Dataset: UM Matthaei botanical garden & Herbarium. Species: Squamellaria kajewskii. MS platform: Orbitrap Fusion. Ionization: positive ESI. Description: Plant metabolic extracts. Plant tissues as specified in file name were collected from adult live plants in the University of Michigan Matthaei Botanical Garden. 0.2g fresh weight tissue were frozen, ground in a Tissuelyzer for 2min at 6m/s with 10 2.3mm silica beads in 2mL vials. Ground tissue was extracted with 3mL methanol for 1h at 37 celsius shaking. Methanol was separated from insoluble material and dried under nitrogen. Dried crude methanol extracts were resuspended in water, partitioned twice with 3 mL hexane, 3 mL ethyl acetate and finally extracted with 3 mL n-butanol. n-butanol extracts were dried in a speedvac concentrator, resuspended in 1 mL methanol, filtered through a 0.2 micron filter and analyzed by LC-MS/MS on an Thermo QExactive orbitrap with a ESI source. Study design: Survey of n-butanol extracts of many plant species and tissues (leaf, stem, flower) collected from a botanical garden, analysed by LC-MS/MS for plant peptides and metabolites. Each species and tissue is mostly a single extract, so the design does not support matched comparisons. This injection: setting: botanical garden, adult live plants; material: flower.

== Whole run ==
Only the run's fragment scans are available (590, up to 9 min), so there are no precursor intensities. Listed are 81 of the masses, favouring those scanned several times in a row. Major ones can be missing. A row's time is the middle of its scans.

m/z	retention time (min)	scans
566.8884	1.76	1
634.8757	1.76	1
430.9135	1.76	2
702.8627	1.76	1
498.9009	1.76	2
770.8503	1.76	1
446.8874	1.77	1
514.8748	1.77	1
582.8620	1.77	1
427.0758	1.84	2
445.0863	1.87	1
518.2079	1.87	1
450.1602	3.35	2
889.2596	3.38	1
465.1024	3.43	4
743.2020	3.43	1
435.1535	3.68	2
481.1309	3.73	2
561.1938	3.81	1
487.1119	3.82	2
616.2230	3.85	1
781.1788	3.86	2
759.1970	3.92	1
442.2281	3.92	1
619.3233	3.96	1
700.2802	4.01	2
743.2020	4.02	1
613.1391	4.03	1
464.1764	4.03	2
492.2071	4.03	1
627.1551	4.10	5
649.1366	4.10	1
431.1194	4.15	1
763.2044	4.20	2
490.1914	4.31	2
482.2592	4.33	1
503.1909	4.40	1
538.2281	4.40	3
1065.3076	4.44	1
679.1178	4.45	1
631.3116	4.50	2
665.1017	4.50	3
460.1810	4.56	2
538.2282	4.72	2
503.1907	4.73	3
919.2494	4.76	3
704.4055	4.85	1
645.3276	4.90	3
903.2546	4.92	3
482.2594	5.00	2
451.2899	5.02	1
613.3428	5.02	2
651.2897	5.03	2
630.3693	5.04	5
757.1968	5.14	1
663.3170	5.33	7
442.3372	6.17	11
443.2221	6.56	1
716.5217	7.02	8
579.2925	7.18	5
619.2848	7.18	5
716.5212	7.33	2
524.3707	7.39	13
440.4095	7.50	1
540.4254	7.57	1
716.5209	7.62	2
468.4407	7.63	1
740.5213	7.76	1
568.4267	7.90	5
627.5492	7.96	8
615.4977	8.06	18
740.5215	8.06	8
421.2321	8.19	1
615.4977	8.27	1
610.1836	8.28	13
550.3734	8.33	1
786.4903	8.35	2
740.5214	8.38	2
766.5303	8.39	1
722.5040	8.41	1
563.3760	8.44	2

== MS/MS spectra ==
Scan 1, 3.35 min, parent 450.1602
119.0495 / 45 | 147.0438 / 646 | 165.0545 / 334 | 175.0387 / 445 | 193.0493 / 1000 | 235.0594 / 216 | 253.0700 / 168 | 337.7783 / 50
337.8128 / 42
Putatively Asperulosidic acid (C18H24O12, [M+NH4]+): CC(=O)OCC1=CC(O)C2C(C(=O)O)=COC(OC3OC(CO)C(O)C(O)C3O)C12 Stereochemistry is not determined. Belongs to Lipids and lipid-like molecules / Prenol lipids.
Peak formulas, by exact mass:
  253.0700 C12H13O6+ (C6H15NO6 lost)
  235.0594 C12H11O5+
  193.0493 C10H9O4+
  175.0387 C10H7O3+
  165.0545 C9H9O3+
  147.0438 C9H7O2+

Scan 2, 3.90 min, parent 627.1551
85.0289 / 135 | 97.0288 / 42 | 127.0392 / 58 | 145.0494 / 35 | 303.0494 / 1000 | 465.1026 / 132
C27H31O17+; most likely C27H30O17 as [M+H]+. No structure assigned. Confidence 0.96. Likely class: Flavonoids.
Possible structures for C27H30O17 [M+H]+ (probability):
  q-Gal-glu, O=c1c(OC2OC(CO)C(O)C(O)C2O)c(-c2ccc(O)c(O)c2)oc2cc(OC3OC(CO)C(O)C(O)C3O)cc(O)c12: 24%
  Quercetin 3-gentiobioside, O=c1c(OC2OC(COC3OC(CO)C(O)C(O)C3O)C(O)C(O)C2O)c(-c2ccc(O)c(O)c2)oc2cc(O)cc(O)c12: 7%
  Quercetin 3-O-sophoroside, O=c1c(OC2OC(CO)C(O)C(O)C2OC2OC(CO)C(O)C(O)C2O)c(-c2ccc(O)c(O)c2)oc2cc(O)cc(O)c12: 7%
  Quercetin-3,4'-O-di-beta-glucoside, O=c1c(OC2OC(CO)C(O)C(O)C2O)c(-c2ccc(OC3OC(CO)C(O)C(O)C3O)c(O)c2)oc2cc(O)cc(O)c12: 4%
  Quercetin 3-beta-laminaribioside, O=c1c(OC2OC(CO)C(O)C(OC3OC(CO)C(O)C(O)C3O)C2O)c(-c2ccc(O)c(O)c2)oc2cc(O)cc(O)c12: 4%
  not listed: 54%
Peak formulas, by exact mass:
  465.1026 C21H21O12+ (C6H10O5 lost)
  303.0494 C15H11O7+
  127.0392 C6H7O3+
  97.0288 C5H5O2+
  85.0289 C4H5O2+

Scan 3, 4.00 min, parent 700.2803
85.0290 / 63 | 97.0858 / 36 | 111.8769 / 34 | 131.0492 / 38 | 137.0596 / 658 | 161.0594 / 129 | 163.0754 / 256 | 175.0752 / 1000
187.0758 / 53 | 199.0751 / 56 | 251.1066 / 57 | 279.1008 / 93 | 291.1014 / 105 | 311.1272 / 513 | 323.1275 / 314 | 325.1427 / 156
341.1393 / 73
[M+NH4]+ of C32H42O16; a weak lead is COc1cc(C2Oc3c(OC)cc(C=CCOC4OC(CO)C(O)C(O)C4O)cc3C2CO)ccc1OC1OC(CO)C(O)C(O)C1O or something close to it. Confidence 0.53. Likely class: 2-arylbenzofuran flavonoids.
Peak formulas, by exact mass:
  341.1393 C20H21O5+
  325.1427 C20H21O4+
  323.1275 C20H19O4+
  311.1272 C19H19O4+
  291.1014 C19H15O3+
  279.1008 C18H15O3+
  251.1066 C17H15O2+
  199.0751 C13H11O2+
  187.0758 C12H11O2+
  175.0752 C11H11O2+
  163.0754 C10H11O2+
  161.0594 C10H9O2+
  137.0596 C8H9O2+
  85.0290 C4H5O2+

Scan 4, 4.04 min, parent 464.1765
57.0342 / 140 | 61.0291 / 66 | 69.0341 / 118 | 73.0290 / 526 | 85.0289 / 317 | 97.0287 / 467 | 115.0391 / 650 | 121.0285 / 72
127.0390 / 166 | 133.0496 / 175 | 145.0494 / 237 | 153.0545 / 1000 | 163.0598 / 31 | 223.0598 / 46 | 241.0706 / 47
Putatively Gaultherin (C19H26O12, [M+NH4]+): COC(=O)c1ccccc1OC1OC(COC2OCC(O)C(O)C2O)C(O)C(O)C1O No standard was run, so an isomer is possible. Compound class: Organooxygen compounds.
Peak formulas, by exact mass:
  241.0706 C11H13O6+
  223.0598 C11H11O5+
  163.0598 C6H11O5+
  153.0545 C8H9O3+
  145.0494 C6H9O4+
  133.0496 C5H9O4+
  127.0390 C6H7O3+
  121.0285 C7H5O2+
  115.0391 C5H7O3+
  97.0287 C5H5O2+
  85.0289 C4H5O2+
  73.0290 C3H5O2+
  69.0341 C4H5O+
  61.0291 C2H5O2+
  57.0342 C3H5O+

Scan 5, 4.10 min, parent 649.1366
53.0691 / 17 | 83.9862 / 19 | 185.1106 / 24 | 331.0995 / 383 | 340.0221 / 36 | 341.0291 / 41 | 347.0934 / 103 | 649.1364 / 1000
This mass peaks at the same time as that of scan 2, and together they fit one molecule, C27H30O17, as [M+H]+ there and [M+Na]+ here. Likely myricetin-3-rutinoside, CC1OC(OCC2OC(Oc3c(-c4cc(O)c(O)c(O)c4)oc4cc(O)cc(O)c4c3=O)C(O)C(O)C2O)C(O)C(O)C1O or a close isomer (C27H30O17, [M+Na]+). Confidence 0.83. Likely class: Flavonoids.
Possible structures for C27H30O17 [M+Na]+ (probability):
  myricetin-3-rutinoside, CC1OC(OCC2OC(Oc3c(-c4cc(O)c(O)c(O)c4)oc4cc(O)cc(O)c4c3=O)C(O)C(O)C2O)C(O)C(O)C1O: 16%
  not listed: 84%
Peak formulas, by exact mass:
  649.1364 precursor
  347.0934 C21H15O5+
  331.0995 C12H20NaO9+

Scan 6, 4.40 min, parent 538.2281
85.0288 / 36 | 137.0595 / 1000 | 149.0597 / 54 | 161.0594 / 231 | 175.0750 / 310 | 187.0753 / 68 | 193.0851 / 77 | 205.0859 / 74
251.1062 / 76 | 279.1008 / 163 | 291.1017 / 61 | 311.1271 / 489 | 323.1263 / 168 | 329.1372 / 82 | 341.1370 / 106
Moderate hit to Dehydrodiconiferyl alcohol 4-O-beta-D-glucopyranoside, C(O)C1c2cc(C=CCO)cc(OC)c2OC1c1ccc(OC2OC(CO)C(O)C(O)C2O)c(OC)c1; C26H32O11 as [M+NH4]+. The formula is firmer than the structure. Compound class: Phenylpropanoids and polyketides > 2-arylbenzofuran flavonoids.
Peak formulas, by exact mass:
  329.1372 C19H21O5+
  311.1271 C19H19O4+
  291.1017 C19H15O3+
  279.1008 C18H15O3+
  251.1062 C17H15O2+
  205.0859 C12H13O3+
  187.0753 C12H11O2+
  175.0750 C11H11O2+
  161.0594 C10H9O2+
  149.0597 C9H9O2+
  137.0595 C8H9O2+
  85.0288 C4H5O2+

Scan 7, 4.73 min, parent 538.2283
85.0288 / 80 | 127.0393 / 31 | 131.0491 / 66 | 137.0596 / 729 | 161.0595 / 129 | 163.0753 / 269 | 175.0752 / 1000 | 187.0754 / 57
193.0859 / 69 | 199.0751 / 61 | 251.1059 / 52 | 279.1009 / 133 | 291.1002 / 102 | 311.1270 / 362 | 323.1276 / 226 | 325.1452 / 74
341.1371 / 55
[M+NH4]+ of C26H32O11; a weak lead is COc1cc(C2Oc3c(OC)cc(C=CCO)cc3C2COC2OC(CO)C(O)C(O)C2O)ccc1O or something close to it. Confidence 0.52. Likely class: 2-arylbenzofuran flavonoids.
Peak formulas, by exact mass:
  325.1452 C20H21O4+
  311.1270 C19H19O4+
  279.1009 C18H15O3+
  251.1059 C17H15O2+
  199.0751 C13H11O2+
  193.0859 C11H13O3+
  187.0754 C12H11O2+
  175.0752 C11H11O2+
  163.0753 C10H11O2+
  161.0595 C10H9O2+
  137.0596 C8H9O2+
  131.0491 C9H7O+
  85.0288 C4H5O2+

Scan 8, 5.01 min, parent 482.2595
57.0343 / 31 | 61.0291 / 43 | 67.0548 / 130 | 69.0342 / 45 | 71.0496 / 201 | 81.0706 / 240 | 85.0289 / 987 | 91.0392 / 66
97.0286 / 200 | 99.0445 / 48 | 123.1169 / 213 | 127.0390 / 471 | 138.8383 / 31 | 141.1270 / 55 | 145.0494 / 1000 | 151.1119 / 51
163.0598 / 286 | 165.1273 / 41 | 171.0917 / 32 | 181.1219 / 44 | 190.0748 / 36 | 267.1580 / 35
C21H40NO11+; most likely C21H36O11 as [M+NH4]+. No structure assigned. Confidence 0.99. Likely class: Organooxygen compounds.
Peak formulas, by exact mass:
  181.1219 C11H17O2+
  165.1273 C11H17O+
  163.0598 C6H11O5+
  151.1119 C10H15O+
  145.0494 C6H9O4+
  141.1270 C9H17O+
  127.0390 C6H7O3+
  123.1169 C9H15+
  99.0445 C5H7O2+
  97.0286 C5H5O2+
  91.0392 C3H7O3+
  85.0289 C4H5O2+
  81.0706 C6H9+
  71.0496 C4H7O+
  69.0342 C4H5O+
  67.0548 C5H7+
  61.0291 C2H5O2+

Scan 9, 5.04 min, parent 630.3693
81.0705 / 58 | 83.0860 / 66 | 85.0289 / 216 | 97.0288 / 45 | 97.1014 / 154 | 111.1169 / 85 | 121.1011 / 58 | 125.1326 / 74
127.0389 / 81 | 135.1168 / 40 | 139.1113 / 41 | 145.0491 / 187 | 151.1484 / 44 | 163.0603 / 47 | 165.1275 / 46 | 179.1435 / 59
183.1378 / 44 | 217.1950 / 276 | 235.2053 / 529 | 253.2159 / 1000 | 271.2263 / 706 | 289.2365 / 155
[M+NH4]+ of C28H52O14; a weak lead is O=C(O)CCCCCCCCCCCCCC(O)COC1OC(CO)C(OC2OC(CO)C(O)C(O)C2O)C(O)C1O or something close to it. Confidence 0.51.
Peak formulas, by exact mass:
  289.2365 C16H33O4+
  271.2263 C16H31O3+
  253.2159 C16H29O2+
  235.2053 C16H27O+
  217.1950 C16H25+
  183.1378 C11H19O2+
  179.1435 C12H19O+
  165.1275 C11H17O+
  163.0603 C6H11O5+
  151.1484 C11H19+
  145.0491 C6H9O4+
  139.1113 C9H15O+
  135.1168 C10H15+
  127.0389 C6H7O3+
  125.1326 C9H17+
  121.1011 C9H13+
  111.1169 C8H15+
  97.1014 C7H13+
  97.0288 C5H5O2+
  85.0289 C4H5O2+
  83.0860 C6H11+
  81.0705 C6H9+

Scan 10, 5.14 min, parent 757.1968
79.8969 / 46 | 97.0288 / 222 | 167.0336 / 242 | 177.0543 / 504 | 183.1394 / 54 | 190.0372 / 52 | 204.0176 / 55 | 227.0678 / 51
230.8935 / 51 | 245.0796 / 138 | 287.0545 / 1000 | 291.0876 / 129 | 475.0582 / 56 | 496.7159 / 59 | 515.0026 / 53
[M+H]+ of C36H36O18; a weak lead is COc1cc(C=CC(=O)OCC2(O)COC(OC3C(Oc4cc(O)c5c(=O)cc(-c6ccc(O)c(O)c6)oc5c4)OC(CO)C(O)C3O)C2O)ccc1O or something close to it. Confidence 0.50. Likely class: Flavonoids.
Possible structures for C36H36O18 [M+H]+ (probability):
  COc1cc(C=CC(=O)OCC2(O)COC(OC3C(Oc4cc(O)c5c(=O)cc(-c6ccc(O)c(O)c6)oc5c4)OC(CO)C(O)C3O)C2O)ccc1O: 27%
  not listed: 73%
Peak formulas, by exact mass:
  475.0582 C14H19O18+
  291.0876 C15H15O6+
  287.0545 C15H11O6+
  177.0543 C10H9O3+
  167.0336 C8H7O4+
  97.0288 C5H5O2+

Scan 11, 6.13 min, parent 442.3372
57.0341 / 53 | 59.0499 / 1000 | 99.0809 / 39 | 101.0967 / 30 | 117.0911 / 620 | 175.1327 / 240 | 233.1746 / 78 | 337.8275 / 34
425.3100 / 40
[M+NH4]+ of C21H44O8, probably PPG (7), CC(O)COC(C)COC(C)COC(C)COC(C)COC(C)COC(C)CO. Confidence 0.86. Likely class: Organooxygen compounds.
Possible structures for C21H44O8 [M+NH4]+ (probability):
  PPG (7), CC(O)COC(C)COC(C)COC(C)COC(C)COC(C)COC(C)CO: 86%
  CC(O)COCC(C)OCC(C)OCC(C)OCC(C)OCC(C)OCC(C)O: 3%
  not listed: 11%
Peak formulas, by exact mass:
  425.3100 C21H45O8+ (NH3 lost)
  233.1746 C12H25O4+
  175.1327 C9H19O3+
  117.0911 C6H13O2+
  59.0499 C3H7O+
  57.0341 C3H5O+

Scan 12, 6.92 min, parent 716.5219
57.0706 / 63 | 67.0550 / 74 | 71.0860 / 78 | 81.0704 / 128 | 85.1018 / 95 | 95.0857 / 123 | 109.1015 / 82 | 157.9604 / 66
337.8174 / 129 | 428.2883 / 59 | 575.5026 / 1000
phosphatidylethanolamine; PE 34:2; C39H74NO8P; [M+H]+.
Peak formulas, by exact mass:
  575.5026 C37H67O4+ (C2H8NO4P lost)
  109.1015 C8H13+
  95.0857 C7H11+
  85.1018 C6H13+
  81.0704 C6H9+
  71.0860 C5H11+
  67.0550 C5H7+
  57.0706 C4H9+

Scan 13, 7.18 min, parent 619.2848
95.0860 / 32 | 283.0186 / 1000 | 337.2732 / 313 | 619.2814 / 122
[M+Na]+ of LPI 18:2, C27H49O12P. Confidence 0.91.
Peak formulas, by exact mass:
  619.2814 precursor
  283.0186 C6H13NaO9P+

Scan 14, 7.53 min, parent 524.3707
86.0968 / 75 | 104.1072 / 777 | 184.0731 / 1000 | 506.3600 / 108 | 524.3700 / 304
Lipid: LPC 18:0 (C26H54NO7P, [M+H]+).
Peak formulas, by exact mass:
  524.3700 precursor
  506.3600 C26H53NO6P+ (H2O lost)
  184.0731 C5H15NO4P+
  104.1072 C5H14NO+
  86.0968 C5H12N+

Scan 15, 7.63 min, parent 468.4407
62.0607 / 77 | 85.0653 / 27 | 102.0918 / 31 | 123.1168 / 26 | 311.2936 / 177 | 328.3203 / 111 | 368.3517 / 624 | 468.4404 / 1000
Likely CCCCCCCCCCCCCCCCCC(=O)OCCN1C(C)(C)CC(O)CC1(C)C or a close isomer (C29H57NO3, [M+H]+). Confidence 0.71. Likely class: Fatty Acyls.
Peak formulas, by exact mass:
  468.4404 precursor
  368.3517 C23H46NO2+ (C6H12O lost)
  328.3203 C20H42NO2+ (C9H16O lost)
  311.2936 C20H39O2+ (C9H19NO lost)
  123.1168 C9H15+
  102.0918 C5H12NO+
  85.0653 C5H9O+
  62.0607 C2H8NO+

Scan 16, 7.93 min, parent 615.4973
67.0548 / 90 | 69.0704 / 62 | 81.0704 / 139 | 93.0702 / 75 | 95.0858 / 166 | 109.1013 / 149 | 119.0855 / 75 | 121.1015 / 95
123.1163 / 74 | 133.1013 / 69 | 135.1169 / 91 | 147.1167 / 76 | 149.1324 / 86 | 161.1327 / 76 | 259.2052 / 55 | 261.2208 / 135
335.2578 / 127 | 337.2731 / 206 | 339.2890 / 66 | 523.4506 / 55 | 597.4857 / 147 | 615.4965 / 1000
C39H67O5+; most likely C39H66O5 as [M+H]+. No structure assigned. Confidence 0.96. Likely class: Glycerolipids.
Peak formulas, by exact mass:
  615.4965 precursor
  597.4857 C39H65O4+ (H2O lost)
  523.4506 C36H59O2+ (C3H8O3 lost)
  339.2890 C21H39O3+
  337.2731 C21H37O3+
  335.2578 C21H35O3+
  261.2208 C18H29O+
  259.2052 C18H27O+
  161.1327 C12H17+
  149.1324 C11H17+
  147.1167 C11H15+
  135.1169 C10H15+
  133.1013 C10H13+
  123.1163 C9H15+
  121.1015 C9H13+
  119.0855 C9H11+
  109.1013 C8H13+
  95.0858 C7H11+
  93.0702 C7H9+
  81.0704 C6H9+
  69.0704 C5H9+
  67.0548 C5H7+

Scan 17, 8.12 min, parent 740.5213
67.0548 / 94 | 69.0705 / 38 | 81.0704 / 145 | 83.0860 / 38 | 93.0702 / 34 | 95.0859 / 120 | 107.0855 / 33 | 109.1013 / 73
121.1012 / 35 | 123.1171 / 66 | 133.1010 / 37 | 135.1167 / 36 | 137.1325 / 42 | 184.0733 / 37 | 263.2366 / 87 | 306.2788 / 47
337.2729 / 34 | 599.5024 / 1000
[M+H]+ of PE 36:4, C41H74NO8P (rule-based lipid annotation).
Peak formulas, by exact mass:
  599.5024 C39H67O4+ (C2H8NO4P lost)
  306.2788 C20H36NO+
  263.2366 C18H31O+
  137.1325 C10H17+
  123.1171 C9H15+
  109.1013 C8H13+
  95.0859 C7H11+
  81.0704 C6H9+
  67.0548 C5H7+

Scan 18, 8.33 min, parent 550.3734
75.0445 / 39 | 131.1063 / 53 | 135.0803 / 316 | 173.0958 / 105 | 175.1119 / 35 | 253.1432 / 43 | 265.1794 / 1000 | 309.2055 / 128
[M+NH4]+ of C31H48O7; best candidate, uncertain: CCCCOCCOCC(O)COc1ccc(C(C)(C)c2ccc(OCC(O)COCCCC)cc2)cc1. Confidence 0.65. Likely class: Benzene and substituted derivatives.
Possible structures for C31H48O7 [M+NH4]+ (probability):
  CCCCOCCOCC(O)COc1ccc(C(C)(C)c2ccc(OCC(O)COCCCC)cc2)cc1: 65%
  CC(C)COCCOCC(O)COc1ccc(C(C)(C)c2ccc(OCC(O)COCC(C)C)cc2)cc1 (in silico): 3%
  not listed: 32%
Peak formulas, by exact mass:
  309.2055 C18H29O4+
  265.1794 C16H25O3+
  253.1432 C14H21O4+
  173.0958 C12H13O+
  135.0803 C9H11O+
  131.1063 C7H15O2+

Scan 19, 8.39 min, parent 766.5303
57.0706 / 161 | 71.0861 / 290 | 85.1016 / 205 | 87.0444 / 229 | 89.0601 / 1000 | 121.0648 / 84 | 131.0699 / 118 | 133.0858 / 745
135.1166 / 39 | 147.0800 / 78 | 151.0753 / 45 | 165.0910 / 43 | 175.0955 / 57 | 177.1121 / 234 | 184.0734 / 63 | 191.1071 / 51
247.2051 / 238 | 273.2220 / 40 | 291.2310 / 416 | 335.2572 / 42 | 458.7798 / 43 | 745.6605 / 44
[M+NH4]+ of C39H72O13; a weak lead is CCCCCCCCCc1ccc(OCCOCCOCCOCCOCCOCCOCCOCCOCCOCCOCCOCCO)cc1 or something close to it. Confidence 0.53. Likely class: Phenol ethers.
Possible structures for C39H72O13 [M+NH4]+ (probability):
  CCCCCCCCCc1ccc(OCCOCCOCCOCCOCCOCCOCCOCCOCCOCCOCCOCCO)cc1: 34%
  CCCCCCC(C)(C)c1ccc(OCCOCCOCCOCCOCCOCCOCCOCCOCCOCCOCCOCCO)cc1: 10%
  CCC(C)CCC(CC)c1ccc(OCCOCCOCCOCCOCCOCCOCCOCCOCCOCCOCCOCCO)cc1: 6%
  CCCCC(CCCC)c1ccc(OCCOCCOCCOCCOCCOCCOCCOCCOCCOCCOCCOCCO)cc1: 3%
  not listed: 47%
Peak formulas, by exact mass:
  335.2572 C21H35O3+
  291.2310 C19H31O2+
  273.2220 C19H29O+
  247.2051 C17H27O+
  191.1071 C12H15O2+
  177.1121 C8H17O4+
  165.0910 C10H13O2+
  151.0753 C9H11O2+
  147.0800 C10H11O+
  133.0858 C6H13O3+
  131.0699 C6H11O3+
  121.0648 C8H9O+
  89.0601 C4H9O2+
  87.0444 C4H7O2+
  85.1016 C6H13+
  71.0861 C5H11+
  57.0706 C4H9+

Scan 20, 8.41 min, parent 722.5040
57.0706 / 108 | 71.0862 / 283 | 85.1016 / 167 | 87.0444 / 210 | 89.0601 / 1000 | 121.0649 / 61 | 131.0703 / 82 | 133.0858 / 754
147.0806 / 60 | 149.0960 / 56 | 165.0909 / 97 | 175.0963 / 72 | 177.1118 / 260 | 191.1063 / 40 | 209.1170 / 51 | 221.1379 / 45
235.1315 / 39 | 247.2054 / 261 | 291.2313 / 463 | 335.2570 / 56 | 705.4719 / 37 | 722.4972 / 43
[M+NH4]+ of C37H68O12; a weak lead is CCCCCCCCCc1ccc(OCCOCCOCCOCCOCCOCCOCCOCCOCCOCCOCCO)cc1 or something close to it. Confidence 0.53. Likely class: Phenol ethers.
Possible structures for C37H68O12 [M+NH4]+ (probability):
  CCCCCCCCCc1ccc(OCCOCCOCCOCCOCCOCCOCCOCCOCCOCCOCCO)cc1: 37%
  CCCCCCC(C)(C)c1ccc(OCCOCCOCCOCCOCCOCCOCCOCCOCCOCCOCCO)cc1: 11%
  CCC(C)CCC(CC)c1ccc(OCCOCCOCCOCCOCCOCCOCCOCCOCCOCCOCCO)cc1: 6%
  not listed: 46%
Peak formulas, by exact mass:
  335.2570 C21H35O3+
  291.2313 C19H31O2+
  247.2054 C17H27O+
  221.1379 C10H21O5+
  209.1170 C12H17O3+
  177.1118 C8H17O4+
  175.0963 C8H15O4+
  165.0909 C10H13O2+
  149.0960 C10H13O+
  147.0806 C10H11O+
  133.0858 C6H13O3+
  131.0703 C6H11O3+
  121.0649 C8H9O+
  89.0601 C4H9O2+
  87.0444 C4H7O2+
  85.1016 C6H13+
  71.0862 C5H11+
  57.0706 C4H9+

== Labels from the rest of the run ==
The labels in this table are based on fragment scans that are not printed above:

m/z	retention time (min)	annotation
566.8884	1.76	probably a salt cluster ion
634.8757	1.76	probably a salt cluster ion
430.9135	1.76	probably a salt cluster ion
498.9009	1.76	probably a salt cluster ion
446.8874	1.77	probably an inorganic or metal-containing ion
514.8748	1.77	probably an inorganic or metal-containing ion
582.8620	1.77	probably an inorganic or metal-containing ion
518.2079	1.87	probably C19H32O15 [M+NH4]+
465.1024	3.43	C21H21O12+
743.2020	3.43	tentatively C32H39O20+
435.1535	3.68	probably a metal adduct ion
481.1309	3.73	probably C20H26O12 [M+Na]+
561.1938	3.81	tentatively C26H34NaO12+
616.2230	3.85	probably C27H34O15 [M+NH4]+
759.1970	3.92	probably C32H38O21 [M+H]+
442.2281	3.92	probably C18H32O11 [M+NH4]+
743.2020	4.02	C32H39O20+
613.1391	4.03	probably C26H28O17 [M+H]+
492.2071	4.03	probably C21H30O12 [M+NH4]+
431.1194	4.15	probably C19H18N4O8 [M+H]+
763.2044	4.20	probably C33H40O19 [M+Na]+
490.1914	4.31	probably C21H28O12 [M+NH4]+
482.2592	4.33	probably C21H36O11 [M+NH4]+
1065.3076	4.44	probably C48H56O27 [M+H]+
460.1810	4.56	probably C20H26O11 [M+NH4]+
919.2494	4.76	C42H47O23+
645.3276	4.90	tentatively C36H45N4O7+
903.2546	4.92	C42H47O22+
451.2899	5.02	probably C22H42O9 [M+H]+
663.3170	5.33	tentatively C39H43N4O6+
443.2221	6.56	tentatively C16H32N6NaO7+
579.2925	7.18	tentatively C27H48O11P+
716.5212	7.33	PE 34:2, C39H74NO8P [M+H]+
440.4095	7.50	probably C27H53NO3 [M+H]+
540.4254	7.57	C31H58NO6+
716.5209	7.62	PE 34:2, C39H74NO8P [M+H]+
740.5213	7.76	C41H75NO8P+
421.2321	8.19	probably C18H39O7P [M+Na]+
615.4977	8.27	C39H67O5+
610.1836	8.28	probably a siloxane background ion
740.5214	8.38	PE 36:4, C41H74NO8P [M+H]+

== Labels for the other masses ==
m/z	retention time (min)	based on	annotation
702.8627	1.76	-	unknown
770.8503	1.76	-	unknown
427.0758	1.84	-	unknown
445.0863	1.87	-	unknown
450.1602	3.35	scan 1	putatively Asperulosidic acid or an isomer, C18H24O12 [M+NH4]+
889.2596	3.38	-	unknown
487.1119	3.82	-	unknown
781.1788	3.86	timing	probably [M+Na]+ of the molecule that gives 759.1970 (C32H38O21)
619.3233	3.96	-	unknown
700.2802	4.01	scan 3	tentatively COc1cc(C2Oc3c(OC)cc(C=CCOC4OC(CO)C(O)C(O)C4O)cc3C2CO)ccc1OC1OC(CO)C(O)C(O)C1O or an isomer, C32H42O16 [M+NH4]+
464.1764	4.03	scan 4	putatively Gaultherin or an isomer, C19H26O12 [M+NH4]+
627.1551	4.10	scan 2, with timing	probably [M+H]+ of the molecule that gives 649.1366 (likely myricetin-3-rutinoside or an isomer)
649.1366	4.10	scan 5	likely myricetin-3-rutinoside or an isomer, C27H30O17 [M+Na]+
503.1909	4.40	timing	probably [M+H-H2O]+ of the molecule that gives 538.2281 (C26H32O11)
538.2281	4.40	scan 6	tentatively Dehydrodiconiferyl alcohol 4-O-beta-D-glucopyranoside or an isomer, C26H32O11 [M+NH4]+
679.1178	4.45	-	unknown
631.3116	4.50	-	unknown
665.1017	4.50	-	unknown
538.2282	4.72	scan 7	tentatively COc1cc(C2Oc3c(OC)cc(C=CCO)cc3C2COC2OC(CO)C(O)C(O)C2O)ccc1O or an isomer, C26H32O11 [M+NH4]+
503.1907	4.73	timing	probably [M+H-H2O]+ of the molecule that gives 538.2282 (C26H32O11)
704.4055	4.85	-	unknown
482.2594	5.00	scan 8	probably C21H36O11 [M+NH4]+
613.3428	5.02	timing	probably [M+H]+ of the molecule that gives 630.3693 (C28H52O14)
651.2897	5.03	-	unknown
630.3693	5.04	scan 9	tentatively O=C(O)CCCCCCCCCCCCCC(O)COC1OC(CO)C(OC2OC(CO)C(O)C(O)C2O)C(O)C1O or an isomer, C28H52O14 [M+NH4]+
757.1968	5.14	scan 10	tentatively COc1cc(C=CC(=O)OCC2(O)COC(OC3C(Oc4cc(O)c5c(=O)cc(-c6ccc(O)c(O)c6)oc5c4)OC(CO)C(O)C3O)C2O)ccc1O or an isomer, C36H36O18 [M+H]+
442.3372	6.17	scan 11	likely PPG (7), C21H44O8 [M+NH4]+, usually a lab contaminant
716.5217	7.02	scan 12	PE 34:2, C39H74NO8P [M+H]+
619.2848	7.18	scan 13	LPI 18:2, C27H49O12P [M+Na]+
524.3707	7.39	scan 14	LPC 18:0, C26H54NO7P [M+H]+
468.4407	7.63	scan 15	likely CCCCCCCCCCCCCCCCCC(=O)OCCN1C(C)(C)CC(O)CC1(C)C or an isomer, C29H57NO3 [M+H]+, usually a lab contaminant
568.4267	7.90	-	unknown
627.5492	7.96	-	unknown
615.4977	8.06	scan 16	probably C39H66O5 [M+H]+
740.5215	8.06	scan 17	PE 36:4, C41H74NO8P [M+H]+
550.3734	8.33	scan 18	tentatively CCCCOCCOCC(O)COc1ccc(C(C)(C)c2ccc(OCC(O)COCCCC)cc2)cc1, C31H48O7 [M+NH4]+, usually a lab contaminant
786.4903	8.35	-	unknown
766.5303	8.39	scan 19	tentatively CCCCCCCCCc1ccc(OCCOCCOCCOCCOCCOCCOCCOCCOCCOCCOCCOCCO)cc1 or an isomer, C39H72O13 [M+NH4]+, usually a lab contaminant
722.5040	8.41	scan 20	tentatively CCCCCCCCCc1ccc(OCCOCCOCCOCCOCCOCCOCCOCCOCCOCCOCCO)cc1 or an isomer, C37H68O12 [M+NH4]+, usually a lab contaminant
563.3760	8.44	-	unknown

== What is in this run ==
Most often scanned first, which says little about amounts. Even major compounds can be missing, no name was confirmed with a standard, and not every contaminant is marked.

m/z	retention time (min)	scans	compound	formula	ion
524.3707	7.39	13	LPC 18:0	C26H54NO7P	[M+H]+
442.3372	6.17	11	likely PPG (7), usually a lab contaminant	C21H44O8	[M+NH4]+
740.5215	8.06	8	PE 36:4	C41H74NO8P	[M+H]+
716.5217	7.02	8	PE 34:2	C39H74NO8P	[M+H]+
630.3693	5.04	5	tentatively O=C(O)CCCCCCCCCCCCCC(O)COC1OC(CO)C(OC2OC(CO)C(O)C(O)C2O)C(O)C1O or an isomer	C28H52O14	[M+NH4]+
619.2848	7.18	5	LPI 18:2	C27H49O12P	[M+Na]+
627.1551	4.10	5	likely myricetin-3-rutinoside or an isomer	C27H30O17	probably [M+H]+
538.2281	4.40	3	tentatively Dehydrodiconiferyl alcohol 4-O-beta-D-glucopyranoside or an isomer	C26H32O11	[M+NH4]+
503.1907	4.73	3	tentatively COc1cc(C2Oc3c(OC)cc(C=CCO)cc3C2COC2OC(CO)C(O)C(O)C2O)ccc1O or an isomer	C26H32O11	probably [M+H-H2O]+
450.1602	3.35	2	putatively Asperulosidic acid or an isomer	C18H24O12	[M+NH4]+
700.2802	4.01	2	tentatively COc1cc(C2Oc3c(OC)cc(C=CCOC4OC(CO)C(O)C(O)C4O)cc3C2CO)ccc1OC1OC(CO)C(O)C(O)C1O or an isomer	C32H42O16	[M+NH4]+
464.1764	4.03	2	putatively Gaultherin or an isomer	C19H26O12	[M+NH4]+
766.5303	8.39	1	tentatively CCCCCCCCCc1ccc(OCCOCCOCCOCCOCCOCCOCCOCCOCCOCCOCCOCCO)cc1 or an isomer, usually a lab contaminant	C39H72O13	[M+NH4]+
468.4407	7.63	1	likely CCCCCCCCCCCCCCCCCC(=O)OCCN1C(C)(C)CC(O)CC1(C)C or an isomer, usually a lab contaminant	C29H57NO3	[M+H]+
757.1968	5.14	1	tentatively COc1cc(C=CC(=O)OCC2(O)COC(OC3C(Oc4cc(O)c5c(=O)cc(-c6ccc(O)c(O)c6)oc5c4)OC(CO)C(O)C3O)C2O)ccc1O or an isomer	C36H36O18	[M+H]+
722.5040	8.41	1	tentatively CCCCCCCCCc1ccc(OCCOCCOCCOCCOCCOCCOCCOCCOCCOCCOCCO)cc1 or an isomer, usually a lab contaminant	C37H68O12	[M+NH4]+
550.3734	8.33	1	tentatively CCCCOCCOCC(O)COc1ccc(C(C)(C)c2ccc(OCC(O)COCCCC)cc2)cc1, usually a lab contaminant	C31H48O7	[M+NH4]+